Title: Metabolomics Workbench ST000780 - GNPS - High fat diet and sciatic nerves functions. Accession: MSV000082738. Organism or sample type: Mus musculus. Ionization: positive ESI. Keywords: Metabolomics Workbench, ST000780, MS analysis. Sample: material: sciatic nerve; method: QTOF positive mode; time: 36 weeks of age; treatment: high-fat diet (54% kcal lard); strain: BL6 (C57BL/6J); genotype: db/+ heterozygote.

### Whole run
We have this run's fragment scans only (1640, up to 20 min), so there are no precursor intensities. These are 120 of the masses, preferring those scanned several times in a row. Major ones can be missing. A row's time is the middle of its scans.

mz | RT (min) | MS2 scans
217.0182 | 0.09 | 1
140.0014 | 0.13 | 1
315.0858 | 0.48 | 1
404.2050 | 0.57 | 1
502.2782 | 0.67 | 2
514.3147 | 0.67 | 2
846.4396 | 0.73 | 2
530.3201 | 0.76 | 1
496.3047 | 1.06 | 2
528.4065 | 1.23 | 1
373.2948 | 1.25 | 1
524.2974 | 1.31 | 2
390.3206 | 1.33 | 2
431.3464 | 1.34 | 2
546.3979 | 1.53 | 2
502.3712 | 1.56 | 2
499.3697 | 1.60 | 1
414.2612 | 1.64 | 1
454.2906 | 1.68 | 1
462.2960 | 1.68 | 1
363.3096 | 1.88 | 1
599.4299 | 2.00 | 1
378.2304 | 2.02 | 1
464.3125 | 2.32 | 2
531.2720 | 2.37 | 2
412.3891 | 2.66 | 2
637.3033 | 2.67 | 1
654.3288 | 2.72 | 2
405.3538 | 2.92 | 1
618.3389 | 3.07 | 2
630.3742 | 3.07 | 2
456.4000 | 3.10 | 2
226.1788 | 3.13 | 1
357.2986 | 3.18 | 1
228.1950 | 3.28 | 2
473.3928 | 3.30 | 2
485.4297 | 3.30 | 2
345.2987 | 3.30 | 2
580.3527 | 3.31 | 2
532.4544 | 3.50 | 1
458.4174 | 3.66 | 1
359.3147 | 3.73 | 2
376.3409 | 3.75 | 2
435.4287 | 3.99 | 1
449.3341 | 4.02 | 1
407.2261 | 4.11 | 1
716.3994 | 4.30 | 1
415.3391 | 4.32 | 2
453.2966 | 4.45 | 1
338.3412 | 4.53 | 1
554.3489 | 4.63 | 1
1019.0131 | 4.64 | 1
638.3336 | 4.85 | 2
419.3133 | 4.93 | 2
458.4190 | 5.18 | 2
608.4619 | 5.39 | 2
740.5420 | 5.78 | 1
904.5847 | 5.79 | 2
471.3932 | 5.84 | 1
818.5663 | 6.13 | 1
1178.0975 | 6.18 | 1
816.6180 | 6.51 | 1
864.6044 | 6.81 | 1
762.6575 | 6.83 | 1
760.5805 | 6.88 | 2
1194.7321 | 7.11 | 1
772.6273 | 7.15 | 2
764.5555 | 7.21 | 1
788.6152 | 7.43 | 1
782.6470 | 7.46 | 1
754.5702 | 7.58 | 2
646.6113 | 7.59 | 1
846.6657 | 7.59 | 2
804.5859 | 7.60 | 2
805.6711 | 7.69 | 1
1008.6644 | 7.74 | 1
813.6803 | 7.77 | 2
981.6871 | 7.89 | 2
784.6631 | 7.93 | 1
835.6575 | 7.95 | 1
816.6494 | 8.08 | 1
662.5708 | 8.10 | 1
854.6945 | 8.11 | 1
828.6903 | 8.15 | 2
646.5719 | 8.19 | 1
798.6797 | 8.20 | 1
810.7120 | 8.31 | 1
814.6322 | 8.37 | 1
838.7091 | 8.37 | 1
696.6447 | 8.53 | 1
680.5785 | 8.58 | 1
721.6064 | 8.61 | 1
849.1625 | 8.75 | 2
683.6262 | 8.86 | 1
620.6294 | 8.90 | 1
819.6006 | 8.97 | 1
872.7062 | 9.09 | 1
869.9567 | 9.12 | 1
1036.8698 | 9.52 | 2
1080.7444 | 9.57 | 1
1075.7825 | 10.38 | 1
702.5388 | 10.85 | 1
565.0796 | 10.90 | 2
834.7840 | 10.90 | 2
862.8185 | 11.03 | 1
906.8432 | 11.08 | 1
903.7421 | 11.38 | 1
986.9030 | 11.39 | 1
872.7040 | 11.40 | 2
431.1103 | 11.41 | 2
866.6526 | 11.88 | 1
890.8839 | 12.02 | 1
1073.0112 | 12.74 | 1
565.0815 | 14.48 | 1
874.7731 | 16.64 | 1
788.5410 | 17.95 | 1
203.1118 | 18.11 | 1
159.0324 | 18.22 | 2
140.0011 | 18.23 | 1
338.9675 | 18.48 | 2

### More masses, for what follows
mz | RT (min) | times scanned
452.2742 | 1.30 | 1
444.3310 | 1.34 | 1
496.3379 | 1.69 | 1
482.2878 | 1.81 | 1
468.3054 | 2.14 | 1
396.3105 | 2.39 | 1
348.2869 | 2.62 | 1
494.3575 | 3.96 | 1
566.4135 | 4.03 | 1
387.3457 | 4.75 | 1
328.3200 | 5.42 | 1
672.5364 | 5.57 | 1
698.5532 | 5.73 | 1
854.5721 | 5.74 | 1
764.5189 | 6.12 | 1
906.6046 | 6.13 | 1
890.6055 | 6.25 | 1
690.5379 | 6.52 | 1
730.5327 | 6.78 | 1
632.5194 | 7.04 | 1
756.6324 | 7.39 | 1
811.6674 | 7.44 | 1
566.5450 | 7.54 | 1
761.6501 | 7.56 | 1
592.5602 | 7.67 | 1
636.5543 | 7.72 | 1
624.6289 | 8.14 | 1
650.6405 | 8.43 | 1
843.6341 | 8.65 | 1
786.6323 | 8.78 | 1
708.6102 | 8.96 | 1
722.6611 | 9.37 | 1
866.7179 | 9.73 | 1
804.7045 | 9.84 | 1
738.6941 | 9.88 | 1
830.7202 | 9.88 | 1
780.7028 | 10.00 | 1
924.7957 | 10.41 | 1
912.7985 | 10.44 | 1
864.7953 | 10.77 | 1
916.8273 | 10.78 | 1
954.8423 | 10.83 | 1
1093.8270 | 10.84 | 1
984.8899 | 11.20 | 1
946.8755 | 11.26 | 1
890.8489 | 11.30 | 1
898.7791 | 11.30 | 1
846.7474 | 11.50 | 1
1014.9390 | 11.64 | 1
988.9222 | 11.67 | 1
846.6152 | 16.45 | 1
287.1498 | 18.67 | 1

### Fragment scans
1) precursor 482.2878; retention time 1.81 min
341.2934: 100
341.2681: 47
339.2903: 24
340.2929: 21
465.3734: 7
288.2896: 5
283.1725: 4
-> Probably PE 17:0, C22H44NO8P, as [M+H]+. A better scan would help confirm this.
Peaks: 288.2896: C17H38NO2+; 339.2903: C21H39O3+; 341.2681: C20H37O4+

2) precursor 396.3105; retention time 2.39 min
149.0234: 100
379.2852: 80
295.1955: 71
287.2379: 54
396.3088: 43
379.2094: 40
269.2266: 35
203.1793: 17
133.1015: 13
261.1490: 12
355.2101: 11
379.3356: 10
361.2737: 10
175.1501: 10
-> Tentatively the lipid MG 20:4 (C23H38O4, [M+NH4]+).
Peaks: 133.1015: C10H13+; 149.0234: C8H5O3+; 203.1793: C15H23+; 269.2266: C20H29+; 287.2379: C20H31O+; 361.2737: C23H37O3+; 379.2852: C23H39O4+; 396.3088: precursor

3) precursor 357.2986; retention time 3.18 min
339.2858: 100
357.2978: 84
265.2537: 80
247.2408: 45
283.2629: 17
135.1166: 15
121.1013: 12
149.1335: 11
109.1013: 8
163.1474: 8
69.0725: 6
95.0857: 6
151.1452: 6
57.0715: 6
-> [M+H]+ of MG 18:1, C21H40O4; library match, given at the level the spectrum supports.
Peaks: 95.0857: C7H11+; 109.1013: C8H13+; 121.1013: C9H13+; 135.1166: C10H15+; 149.1335: C11H17+; 163.1474: C12H19+; 247.2408: C18H31+; 265.2537: C18H33O+; 283.2629: C18H35O2+; 357.2978: precursor

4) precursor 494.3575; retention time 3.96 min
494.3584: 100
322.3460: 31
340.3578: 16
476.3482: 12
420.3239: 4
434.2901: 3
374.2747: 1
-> [M+H]+ of LPE O-20:1, C25H52NO6P.
Peaks: 322.3460: C22H44N+; 340.3578: C22H46NO+; 420.3239: C22H47NO4P+; 476.3482: C25H51NO5P+; 494.3584: precursor

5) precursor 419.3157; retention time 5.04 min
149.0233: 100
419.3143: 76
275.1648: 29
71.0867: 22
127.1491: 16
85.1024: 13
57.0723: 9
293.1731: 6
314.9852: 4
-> Likely Diisononyl phthalate, CC(C)CCCCCCOC(=O)c1ccccc1C(=O)OCCCCCCC(C)C or a close isomer (C26H42O4, [M+H]+). Likely class: Benzene and substituted derivatives.
Peaks: 71.0867: C5H11+; 85.1024: C6H13+; 127.1491: C9H19+; 149.0233: C8H5O3+; 275.1648: C17H23O3+; 293.1731: C17H25O4+; 419.3143: precursor

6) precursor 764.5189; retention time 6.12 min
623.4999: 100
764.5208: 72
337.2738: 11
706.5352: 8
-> Level 3: PE 38:6 | C43H74NO8P | [M+H]+. Only the total of carbons and double bonds is known.
Peaks: 337.2738: C21H37O3+; 764.5208: precursor

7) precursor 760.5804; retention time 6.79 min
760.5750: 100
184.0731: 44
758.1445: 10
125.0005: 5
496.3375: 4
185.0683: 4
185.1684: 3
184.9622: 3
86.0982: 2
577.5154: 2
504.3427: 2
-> PC 34:1, C42H82NO8P, [M+H]+; phosphatidylcholine by its class-specific fragments.
Peaks: 125.0005: C2H6O4P+; 184.0731: C5H15NO4P+; 496.3375: C24H51NO7P+; 504.3427: C26H51NO6P+

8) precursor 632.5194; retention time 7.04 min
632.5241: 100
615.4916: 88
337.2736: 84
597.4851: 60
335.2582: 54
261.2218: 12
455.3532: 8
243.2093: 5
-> Fragments are those of a diacylglycerol. Mass fits DG 18:2_18:3, C39H66O5, as [M+NH4]+.
Peaks: 243.2093: C18H27+; 261.2218: C18H29O+; 335.2582: C21H35O3+; 337.2736: C21H37O3+; 597.4851: C39H65O4+; 632.5241: precursor

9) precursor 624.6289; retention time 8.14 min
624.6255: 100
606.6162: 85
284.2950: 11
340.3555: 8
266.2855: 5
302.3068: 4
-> [M+H]+ of Cer 40:0;O2, C40H81NO3; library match, given at the level the spectrum supports.
Peaks: 266.2855: C18H36N+; 284.2950: C18H38NO+; 302.3068: C18H40NO2+; 340.3555: C22H46NO+; 606.6162: C40H80NO2+

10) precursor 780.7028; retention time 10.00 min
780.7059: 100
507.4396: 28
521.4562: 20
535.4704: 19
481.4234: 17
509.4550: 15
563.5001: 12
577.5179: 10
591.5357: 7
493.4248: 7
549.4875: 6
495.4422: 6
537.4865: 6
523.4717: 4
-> triacylglycerol; TG 45:1; C48H90O6; [M+NH4]+.
Peaks: 481.4234: C30H57O4+; 493.4248: C31H57O4+; 495.4422: C31H59O4+; 507.4396: C32H59O4+; 509.4550: C32H61O4+; 521.4562: C33H61O4+; 523.4717: C33H63O4+; 535.4704: C34H63O4+; 537.4865: C34H65O4+; 549.4875: C35H65O4+; 563.5001: C36H67O4+; 577.5179: C37H69O4+; 591.5357: C38H71O4+; 780.7059: precursor

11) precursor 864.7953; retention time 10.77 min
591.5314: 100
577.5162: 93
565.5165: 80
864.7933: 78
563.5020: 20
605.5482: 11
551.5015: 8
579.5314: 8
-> Lipid: TG 51:1 (C54H102O6, [M+NH4]+).
Peaks: 551.5015: C35H67O4+; 563.5020: C36H67O4+; 565.5165: C36H69O4+; 577.5162: C37H69O4+; 579.5314: C37H71O4+; 591.5314: C38H71O4+; 605.5482: C39H73O4+; 864.7933: precursor

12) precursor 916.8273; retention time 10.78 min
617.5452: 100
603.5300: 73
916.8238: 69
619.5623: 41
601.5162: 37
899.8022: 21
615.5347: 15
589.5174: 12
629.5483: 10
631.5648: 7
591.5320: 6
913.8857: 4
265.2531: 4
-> triacylglycerol; TG 55:3; C58H106O6; [M+NH4]+.
Peaks: 265.2531: C18H33O+; 589.5174: C38H69O4+; 591.5320: C38H71O4+; 601.5162: C39H69O4+; 615.5347: C40H71O4+; 619.5623: C40H75O4+; 629.5483: C41H73O4+; 631.5648: C41H75O4+; 899.8022: C58H107O6+; 916.8238: precursor

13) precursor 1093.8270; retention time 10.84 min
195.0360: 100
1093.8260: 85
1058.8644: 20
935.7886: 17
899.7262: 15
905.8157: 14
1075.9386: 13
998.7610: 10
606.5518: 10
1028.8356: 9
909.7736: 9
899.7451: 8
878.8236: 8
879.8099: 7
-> Tentatively the lipid PC 58:11 (C66H110NO8P, [M+NH4]+).
Peaks: 998.7610: C60H105NO8P+; 1093.8260: precursor

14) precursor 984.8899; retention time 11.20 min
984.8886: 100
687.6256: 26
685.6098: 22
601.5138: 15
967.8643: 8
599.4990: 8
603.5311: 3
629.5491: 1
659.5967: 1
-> Lipid: TG 60:4 (C63H114O6, [M+NH4]+).
Peaks: 603.5311: C39H71O4+; 629.5491: C41H73O4+; 659.5967: C43H79O4+; 685.6098: C45H81O4+; 687.6256: C45H83O4+; 967.8643: C63H115O6+; 984.8886: precursor

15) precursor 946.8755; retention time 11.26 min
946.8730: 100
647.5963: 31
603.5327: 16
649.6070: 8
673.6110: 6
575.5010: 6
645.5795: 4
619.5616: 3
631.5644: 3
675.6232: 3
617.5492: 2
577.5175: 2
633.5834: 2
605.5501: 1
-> triacylglycerol; TG 57:2; C60H112O6; [M+NH4]+. Only the total of carbons and double bonds is known.
Peaks: 575.5010: C37H67O4+; 577.5175: C37H69O4+; 603.5327: C39H71O4+; 605.5501: C39H73O4+; 617.5492: C40H73O4+; 631.5644: C41H75O4+; 633.5834: C41H77O4+; 645.5795: C42H77O4+; 647.5963: C42H79O4+; 673.6110: C44H81O4+; 946.8730: precursor

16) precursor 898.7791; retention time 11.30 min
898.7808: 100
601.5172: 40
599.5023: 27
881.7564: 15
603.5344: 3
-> [M+NH4]+ of TG 54:5, C57H100O6 (rule-based lipid annotation).
Peaks: 599.5023: C39H67O4+; 601.5172: C39H69O4+; 603.5344: C39H71O4+; 881.7564: C57H101O6+; 898.7808: precursor

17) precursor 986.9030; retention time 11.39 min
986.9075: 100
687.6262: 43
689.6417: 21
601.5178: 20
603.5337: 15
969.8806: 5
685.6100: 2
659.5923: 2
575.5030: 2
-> Lipid: TG 60:3 (C63H116O6, [M+NH4]+). Sum composition; the individual chains are not resolved.
Peaks: 575.5030: C37H67O4+; 601.5178: C39H69O4+; 603.5337: C39H71O4+; 685.6100: C45H81O4+; 687.6262: C45H83O4+; 689.6417: C45H85O4+; 969.8806: C63H117O6+; 986.9075: precursor

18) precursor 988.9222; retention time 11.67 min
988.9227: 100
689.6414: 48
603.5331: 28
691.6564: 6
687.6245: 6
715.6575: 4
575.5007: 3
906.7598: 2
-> Lipid: TG 60:2 (C63H118O6, [M+NH4]+).
Peaks: 575.5007: C37H67O4+; 603.5331: C39H71O4+; 687.6245: C45H83O4+; 689.6414: C45H85O4+; 691.6564: C45H87O4+; 715.6575: C47H87O4+; 988.9227: precursor

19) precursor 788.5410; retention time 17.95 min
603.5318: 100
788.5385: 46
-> PS 36:2, C42H78NO10P, [M+H]+; phosphatidylserine by its class-specific fragments.

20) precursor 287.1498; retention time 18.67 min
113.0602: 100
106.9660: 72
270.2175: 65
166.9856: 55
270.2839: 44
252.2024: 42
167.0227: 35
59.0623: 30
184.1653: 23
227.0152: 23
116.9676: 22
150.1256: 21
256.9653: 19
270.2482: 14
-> Likely C=C(C)C(=O)OCCOCCOCCOC(=O)C(=C)C (C14H22O6, [M+H]+).

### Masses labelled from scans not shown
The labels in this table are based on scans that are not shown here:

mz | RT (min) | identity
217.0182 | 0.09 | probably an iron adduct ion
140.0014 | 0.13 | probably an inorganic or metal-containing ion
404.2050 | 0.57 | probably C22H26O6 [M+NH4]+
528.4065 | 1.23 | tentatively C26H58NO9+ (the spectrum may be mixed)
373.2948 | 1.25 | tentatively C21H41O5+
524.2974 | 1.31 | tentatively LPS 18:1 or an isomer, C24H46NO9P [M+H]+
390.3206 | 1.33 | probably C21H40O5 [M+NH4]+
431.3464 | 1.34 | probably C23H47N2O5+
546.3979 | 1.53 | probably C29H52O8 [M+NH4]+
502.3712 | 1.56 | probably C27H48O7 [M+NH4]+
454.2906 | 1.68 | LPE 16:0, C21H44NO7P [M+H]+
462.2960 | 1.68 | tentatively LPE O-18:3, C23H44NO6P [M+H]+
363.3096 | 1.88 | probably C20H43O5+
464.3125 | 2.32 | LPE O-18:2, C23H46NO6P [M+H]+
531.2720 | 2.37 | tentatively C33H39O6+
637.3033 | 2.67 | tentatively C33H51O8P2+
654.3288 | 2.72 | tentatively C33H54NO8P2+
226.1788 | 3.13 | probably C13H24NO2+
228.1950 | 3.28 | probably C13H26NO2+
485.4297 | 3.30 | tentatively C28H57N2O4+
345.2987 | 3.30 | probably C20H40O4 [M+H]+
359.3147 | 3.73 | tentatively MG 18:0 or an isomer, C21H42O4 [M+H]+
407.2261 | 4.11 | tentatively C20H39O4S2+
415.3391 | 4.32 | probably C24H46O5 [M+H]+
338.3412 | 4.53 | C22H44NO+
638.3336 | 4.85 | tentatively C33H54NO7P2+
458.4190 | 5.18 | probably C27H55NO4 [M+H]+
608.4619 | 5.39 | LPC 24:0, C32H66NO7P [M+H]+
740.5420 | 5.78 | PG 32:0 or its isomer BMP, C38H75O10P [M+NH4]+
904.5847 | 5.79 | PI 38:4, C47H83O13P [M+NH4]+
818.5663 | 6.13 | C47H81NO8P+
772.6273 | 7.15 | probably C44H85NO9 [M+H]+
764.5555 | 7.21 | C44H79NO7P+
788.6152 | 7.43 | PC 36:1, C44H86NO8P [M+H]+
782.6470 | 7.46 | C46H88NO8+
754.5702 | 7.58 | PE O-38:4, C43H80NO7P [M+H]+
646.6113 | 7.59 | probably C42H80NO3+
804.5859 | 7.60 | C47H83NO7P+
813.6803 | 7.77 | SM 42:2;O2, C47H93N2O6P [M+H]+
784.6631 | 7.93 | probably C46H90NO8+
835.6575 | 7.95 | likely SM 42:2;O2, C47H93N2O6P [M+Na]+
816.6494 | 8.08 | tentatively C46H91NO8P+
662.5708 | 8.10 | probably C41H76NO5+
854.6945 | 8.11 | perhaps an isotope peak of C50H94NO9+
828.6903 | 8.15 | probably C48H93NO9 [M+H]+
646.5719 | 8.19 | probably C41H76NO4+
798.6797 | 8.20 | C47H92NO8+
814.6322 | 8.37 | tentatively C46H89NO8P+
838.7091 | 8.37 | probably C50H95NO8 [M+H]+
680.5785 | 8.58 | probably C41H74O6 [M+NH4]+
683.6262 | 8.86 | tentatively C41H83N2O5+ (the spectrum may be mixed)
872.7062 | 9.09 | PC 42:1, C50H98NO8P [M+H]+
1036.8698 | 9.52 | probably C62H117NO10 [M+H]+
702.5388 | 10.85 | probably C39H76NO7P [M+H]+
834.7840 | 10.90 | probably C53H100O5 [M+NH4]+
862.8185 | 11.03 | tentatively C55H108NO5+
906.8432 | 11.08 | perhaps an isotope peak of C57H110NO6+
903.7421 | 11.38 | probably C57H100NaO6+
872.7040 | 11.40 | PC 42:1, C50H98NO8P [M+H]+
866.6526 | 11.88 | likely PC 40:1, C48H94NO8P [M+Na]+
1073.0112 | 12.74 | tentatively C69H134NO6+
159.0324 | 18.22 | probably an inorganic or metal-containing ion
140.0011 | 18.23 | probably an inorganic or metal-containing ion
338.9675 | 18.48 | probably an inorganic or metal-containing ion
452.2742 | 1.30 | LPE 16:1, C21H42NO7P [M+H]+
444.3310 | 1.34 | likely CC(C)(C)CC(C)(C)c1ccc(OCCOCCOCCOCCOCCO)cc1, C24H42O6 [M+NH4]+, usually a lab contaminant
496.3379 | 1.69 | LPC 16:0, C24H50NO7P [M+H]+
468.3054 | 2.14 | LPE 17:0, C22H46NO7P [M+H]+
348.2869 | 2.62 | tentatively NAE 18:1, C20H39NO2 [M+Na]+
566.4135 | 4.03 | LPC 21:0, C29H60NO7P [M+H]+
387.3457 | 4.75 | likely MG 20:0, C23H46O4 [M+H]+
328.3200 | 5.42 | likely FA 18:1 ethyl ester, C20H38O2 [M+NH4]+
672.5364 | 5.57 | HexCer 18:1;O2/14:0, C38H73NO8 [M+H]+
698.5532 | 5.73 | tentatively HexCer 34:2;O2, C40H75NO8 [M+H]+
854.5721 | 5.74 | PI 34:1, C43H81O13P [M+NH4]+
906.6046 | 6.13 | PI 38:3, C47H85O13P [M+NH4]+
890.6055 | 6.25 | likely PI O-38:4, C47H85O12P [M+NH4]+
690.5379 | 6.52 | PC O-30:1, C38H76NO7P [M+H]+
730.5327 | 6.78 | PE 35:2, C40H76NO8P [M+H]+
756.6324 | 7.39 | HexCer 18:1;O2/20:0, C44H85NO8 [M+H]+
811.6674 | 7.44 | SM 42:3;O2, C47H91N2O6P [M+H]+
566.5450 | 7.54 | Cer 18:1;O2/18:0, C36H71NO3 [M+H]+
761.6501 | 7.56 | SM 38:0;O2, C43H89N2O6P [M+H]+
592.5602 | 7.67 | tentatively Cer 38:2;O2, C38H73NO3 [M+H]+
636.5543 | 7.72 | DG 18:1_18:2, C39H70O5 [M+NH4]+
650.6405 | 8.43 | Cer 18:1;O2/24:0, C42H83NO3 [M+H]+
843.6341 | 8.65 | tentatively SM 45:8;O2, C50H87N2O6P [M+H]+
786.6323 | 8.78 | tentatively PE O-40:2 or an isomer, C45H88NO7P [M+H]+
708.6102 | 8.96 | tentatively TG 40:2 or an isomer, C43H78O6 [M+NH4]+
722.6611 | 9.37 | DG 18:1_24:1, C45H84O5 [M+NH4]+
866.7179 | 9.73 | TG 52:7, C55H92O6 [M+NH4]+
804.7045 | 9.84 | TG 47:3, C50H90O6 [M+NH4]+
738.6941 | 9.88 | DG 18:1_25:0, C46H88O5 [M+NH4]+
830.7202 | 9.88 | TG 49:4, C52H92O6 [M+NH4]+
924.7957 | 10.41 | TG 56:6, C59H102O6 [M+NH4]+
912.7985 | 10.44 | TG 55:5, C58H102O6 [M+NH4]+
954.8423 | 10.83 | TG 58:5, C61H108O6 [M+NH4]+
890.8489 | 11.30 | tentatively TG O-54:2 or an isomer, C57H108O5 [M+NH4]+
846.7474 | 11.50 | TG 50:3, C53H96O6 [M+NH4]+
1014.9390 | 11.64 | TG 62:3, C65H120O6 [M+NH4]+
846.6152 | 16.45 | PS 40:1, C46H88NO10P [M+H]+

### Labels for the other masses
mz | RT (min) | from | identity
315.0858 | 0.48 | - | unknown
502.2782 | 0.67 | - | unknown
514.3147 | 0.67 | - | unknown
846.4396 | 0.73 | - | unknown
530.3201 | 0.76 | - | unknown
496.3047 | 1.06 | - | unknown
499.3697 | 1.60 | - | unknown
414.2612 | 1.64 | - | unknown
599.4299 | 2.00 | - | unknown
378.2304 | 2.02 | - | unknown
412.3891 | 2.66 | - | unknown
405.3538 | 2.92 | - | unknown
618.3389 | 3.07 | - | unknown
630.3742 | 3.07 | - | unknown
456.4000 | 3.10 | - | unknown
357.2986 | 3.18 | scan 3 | putatively MG 18:1, C21H40O4 [M+H]+
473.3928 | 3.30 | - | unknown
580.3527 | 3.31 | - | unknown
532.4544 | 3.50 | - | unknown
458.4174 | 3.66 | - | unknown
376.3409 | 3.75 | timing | probably [M+NH4]+ of the molecule that gives 359.3147 (tentatively MG 18:0 or an isomer)
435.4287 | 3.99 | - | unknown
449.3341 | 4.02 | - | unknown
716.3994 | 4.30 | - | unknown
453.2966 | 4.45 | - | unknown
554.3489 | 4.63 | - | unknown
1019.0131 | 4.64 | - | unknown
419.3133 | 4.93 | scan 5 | likely Diisononyl phthalate or an isomer, C26H42O4 [M+H]+, usually a lab contaminant
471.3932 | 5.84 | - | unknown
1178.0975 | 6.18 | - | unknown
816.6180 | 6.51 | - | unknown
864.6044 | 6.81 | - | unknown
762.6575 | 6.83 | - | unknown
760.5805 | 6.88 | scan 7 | PC 34:1, C42H82NO8P [M+H]+
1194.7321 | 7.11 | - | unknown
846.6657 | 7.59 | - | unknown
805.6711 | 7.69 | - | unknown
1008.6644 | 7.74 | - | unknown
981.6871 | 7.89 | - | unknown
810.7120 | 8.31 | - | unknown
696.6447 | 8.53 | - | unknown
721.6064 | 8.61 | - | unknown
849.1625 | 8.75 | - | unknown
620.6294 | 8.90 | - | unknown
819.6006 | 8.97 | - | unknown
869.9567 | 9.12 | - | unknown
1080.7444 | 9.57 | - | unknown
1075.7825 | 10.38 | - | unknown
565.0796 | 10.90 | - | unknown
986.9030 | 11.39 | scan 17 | TG 60:3, C63H116O6 [M+NH4]+
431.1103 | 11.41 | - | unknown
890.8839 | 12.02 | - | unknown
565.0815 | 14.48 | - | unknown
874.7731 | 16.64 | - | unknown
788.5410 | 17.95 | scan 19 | PS 36:2, C42H78NO10P [M+H]+
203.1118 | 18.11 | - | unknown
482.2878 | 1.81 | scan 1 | likely PE 17:0, C22H44NO8P [M+H]+
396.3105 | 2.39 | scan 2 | tentatively MG 20:4, C23H38O4 [M+NH4]+
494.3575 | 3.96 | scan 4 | LPE O-20:1, C25H52NO6P [M+H]+
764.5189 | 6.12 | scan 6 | PE 38:6, C43H74NO8P [M+H]+
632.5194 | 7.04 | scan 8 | DG 18:2_18:3, C39H66O5 [M+NH4]+
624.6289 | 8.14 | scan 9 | putatively Cer 40:0;O2, C40H81NO3 [M+H]+
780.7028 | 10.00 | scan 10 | TG 45:1, C48H90O6 [M+NH4]+
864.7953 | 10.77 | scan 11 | TG 51:1, C54H102O6 [M+NH4]+
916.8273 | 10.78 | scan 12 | TG 55:3, C58H106O6 [M+NH4]+
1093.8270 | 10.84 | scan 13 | tentatively PC 58:11, C66H110NO8P [M+NH4]+
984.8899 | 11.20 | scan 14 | TG 60:4, C63H114O6 [M+NH4]+
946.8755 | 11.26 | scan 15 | TG 57:2, C60H112O6 [M+NH4]+
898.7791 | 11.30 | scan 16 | TG 54:5, C57H100O6 [M+NH4]+
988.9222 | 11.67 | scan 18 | TG 60:2, C63H118O6 [M+NH4]+
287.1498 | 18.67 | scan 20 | likely C=C(C)C(=O)OCCOCCOCCOC(=O)C(=C)C, C14H22O6 [M+H]+, usually a lab contaminant

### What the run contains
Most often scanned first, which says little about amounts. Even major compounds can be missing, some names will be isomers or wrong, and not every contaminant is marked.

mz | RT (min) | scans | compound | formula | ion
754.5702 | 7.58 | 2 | PE O-38:4 | C43H80NO7P | [M+H]+
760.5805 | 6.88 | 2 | PC 34:1 | C42H82NO8P | [M+H]+
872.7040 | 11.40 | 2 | PC 42:1 | C50H98NO8P | [M+H]+
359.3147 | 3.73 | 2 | tentatively MG 18:0 or an isomer | C21H42O4 | [M+H]+
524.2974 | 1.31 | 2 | tentatively LPS 18:1 or an isomer | C24H46NO9P | [M+H]+
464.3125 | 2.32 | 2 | LPE O-18:2 | C23H46NO6P | [M+H]+
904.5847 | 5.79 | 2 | PI 38:4 | C47H83O13P | [M+NH4]+
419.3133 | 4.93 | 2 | likely Diisononyl phthalate or an isomer, usually a lab contaminant | C26H42O4 | [M+H]+
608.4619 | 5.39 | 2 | LPC 24:0 | C32H66NO7P | [M+H]+
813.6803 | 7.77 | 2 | SM 42:2;O2 | C47H93N2O6P | [M+H]+
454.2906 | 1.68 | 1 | LPE 16:0 | C21H44NO7P | [M+H]+
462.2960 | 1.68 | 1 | tentatively LPE O-18:3 | C23H44NO6P | [M+H]+
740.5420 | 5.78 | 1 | PG 32:0 or its isomer BMP | C38H75O10P | [M+NH4]+
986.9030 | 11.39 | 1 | TG 60:3 | C63H116O6 | [M+NH4]+
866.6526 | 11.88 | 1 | likely PC 40:1 | C48H94NO8P | [M+Na]+
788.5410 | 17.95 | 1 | PS 36:2 | C42H78NO10P | [M+H]+
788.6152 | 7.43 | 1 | PC 36:1 | C44H86NO8P | [M+H]+
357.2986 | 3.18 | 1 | putatively MG 18:1 | C21H40O4 | [M+H]+
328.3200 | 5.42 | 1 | likely FA 18:1 ethyl ester | C20H38O2 | [M+NH4]+
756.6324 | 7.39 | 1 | HexCer 18:1;O2/20:0 | C44H85NO8 | [M+H]+
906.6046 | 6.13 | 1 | PI 38:3 | C47H85O13P | [M+NH4]+
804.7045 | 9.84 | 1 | TG 47:3 | C50H90O6 | [M+NH4]+
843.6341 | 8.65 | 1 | tentatively SM 45:8;O2 | C50H87N2O6P | [M+H]+
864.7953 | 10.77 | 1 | TG 51:1 | C54H102O6 | [M+NH4]+
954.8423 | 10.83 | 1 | TG 58:5 | C61H108O6 | [M+NH4]+
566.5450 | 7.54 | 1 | Cer 18:1;O2/18:0 | C36H71NO3 | [M+H]+
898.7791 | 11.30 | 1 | TG 54:5 | C57H100O6 | [M+NH4]+
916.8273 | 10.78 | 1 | TG 55:3 | C58H106O6 | [M+NH4]+
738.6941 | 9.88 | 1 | DG 18:1_25:0 | C46H88O5 | [M+NH4]+
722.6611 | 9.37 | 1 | DG 18:1_24:1 | C45H84O5 | [M+NH4]+
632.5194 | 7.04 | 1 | DG 18:2_18:3 | C39H66O5 | [M+NH4]+
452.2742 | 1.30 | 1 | LPE 16:1 | C21H42NO7P | [M+H]+
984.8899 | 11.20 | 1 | TG 60:4 | C63H114O6 | [M+NH4]+
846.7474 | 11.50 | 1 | TG 50:3 | C53H96O6 | [M+NH4]+
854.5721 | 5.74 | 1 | PI 34:1 | C43H81O13P | [M+NH4]+
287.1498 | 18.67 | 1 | likely C=C(C)C(=O)OCCOCCOCCOC(=O)C(=C)C, usually a lab contaminant | C14H22O6 | [M+H]+
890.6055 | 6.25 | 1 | likely PI O-38:4 | C47H85O12P | [M+NH4]+
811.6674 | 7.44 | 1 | SM 42:3;O2 | C47H91N2O6P | [M+H]+
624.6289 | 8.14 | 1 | putatively Cer 40:0;O2 | C40H81NO3 | [M+H]+
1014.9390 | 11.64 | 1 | TG 62:3 | C65H120O6 | [M+NH4]+
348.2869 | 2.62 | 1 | tentatively NAE 18:1 | C20H39NO2 | [M+Na]+
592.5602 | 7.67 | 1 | tentatively Cer 38:2;O2 | C38H73NO3 | [M+H]+
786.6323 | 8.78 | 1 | tentatively PE O-40:2 or an isomer | C45H88NO7P | [M+H]+
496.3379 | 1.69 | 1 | LPC 16:0 | C24H50NO7P | [M+H]+
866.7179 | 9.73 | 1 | TG 52:7 | C55H92O6 | [M+NH4]+
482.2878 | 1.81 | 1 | likely PE 17:0 | C22H44NO8P | [M+H]+
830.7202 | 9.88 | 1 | TG 49:4 | C52H92O6 | [M+NH4]+
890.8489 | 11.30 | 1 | tentatively TG O-54:2 or an isomer | C57H108O5 | [M+NH4]+
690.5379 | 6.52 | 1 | PC O-30:1 | C38H76NO7P | [M+H]+
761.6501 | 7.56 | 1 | SM 38:0;O2 | C43H89N2O6P | [M+H]+
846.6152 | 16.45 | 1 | PS 40:1 | C46H88NO10P | [M+H]+
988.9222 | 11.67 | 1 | TG 60:2 | C63H118O6 | [M+NH4]+
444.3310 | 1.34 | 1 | likely CC(C)(C)CC(C)(C)c1ccc(OCCOCCOCCOCCOCCO)cc1, usually a lab contaminant | C24H42O6 | [M+NH4]+
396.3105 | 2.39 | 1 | tentatively MG 20:4 | C23H38O4 | [M+NH4]+
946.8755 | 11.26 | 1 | TG 57:2 | C60H112O6 | [M+NH4]+
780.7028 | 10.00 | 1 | TG 45:1 | C48H90O6 | [M+NH4]+
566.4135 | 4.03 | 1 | LPC 21:0 | C29H60NO7P | [M+H]+
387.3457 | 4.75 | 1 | likely MG 20:0 | C23H46O4 | [M+H]+
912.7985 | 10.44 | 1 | TG 55:5 | C58H102O6 | [M+NH4]+
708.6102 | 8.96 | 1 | tentatively TG 40:2 or an isomer | C43H78O6 | [M+NH4]+
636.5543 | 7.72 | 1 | DG 18:1_18:2 | C39H70O5 | [M+NH4]+
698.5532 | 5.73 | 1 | tentatively HexCer 34:2;O2 | C40H75NO8 | [M+H]+
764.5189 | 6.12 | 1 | PE 38:6 | C43H74NO8P | [M+H]+
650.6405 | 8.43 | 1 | Cer 18:1;O2/24:0 | C42H83NO3 | [M+H]+
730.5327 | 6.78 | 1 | PE 35:2 | C40H76NO8P | [M+H]+
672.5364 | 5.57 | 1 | HexCer 18:1;O2/14:0 | C38H73NO8 | [M+H]+
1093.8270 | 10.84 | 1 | tentatively PC 58:11 | C66H110NO8P | [M+NH4]+
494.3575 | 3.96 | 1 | LPE O-20:1 | C25H52NO6P | [M+H]+
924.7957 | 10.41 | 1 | TG 56:6 | C59H102O6 | [M+NH4]+
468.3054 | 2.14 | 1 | LPE 17:0 | C22H46NO7P | [M+H]+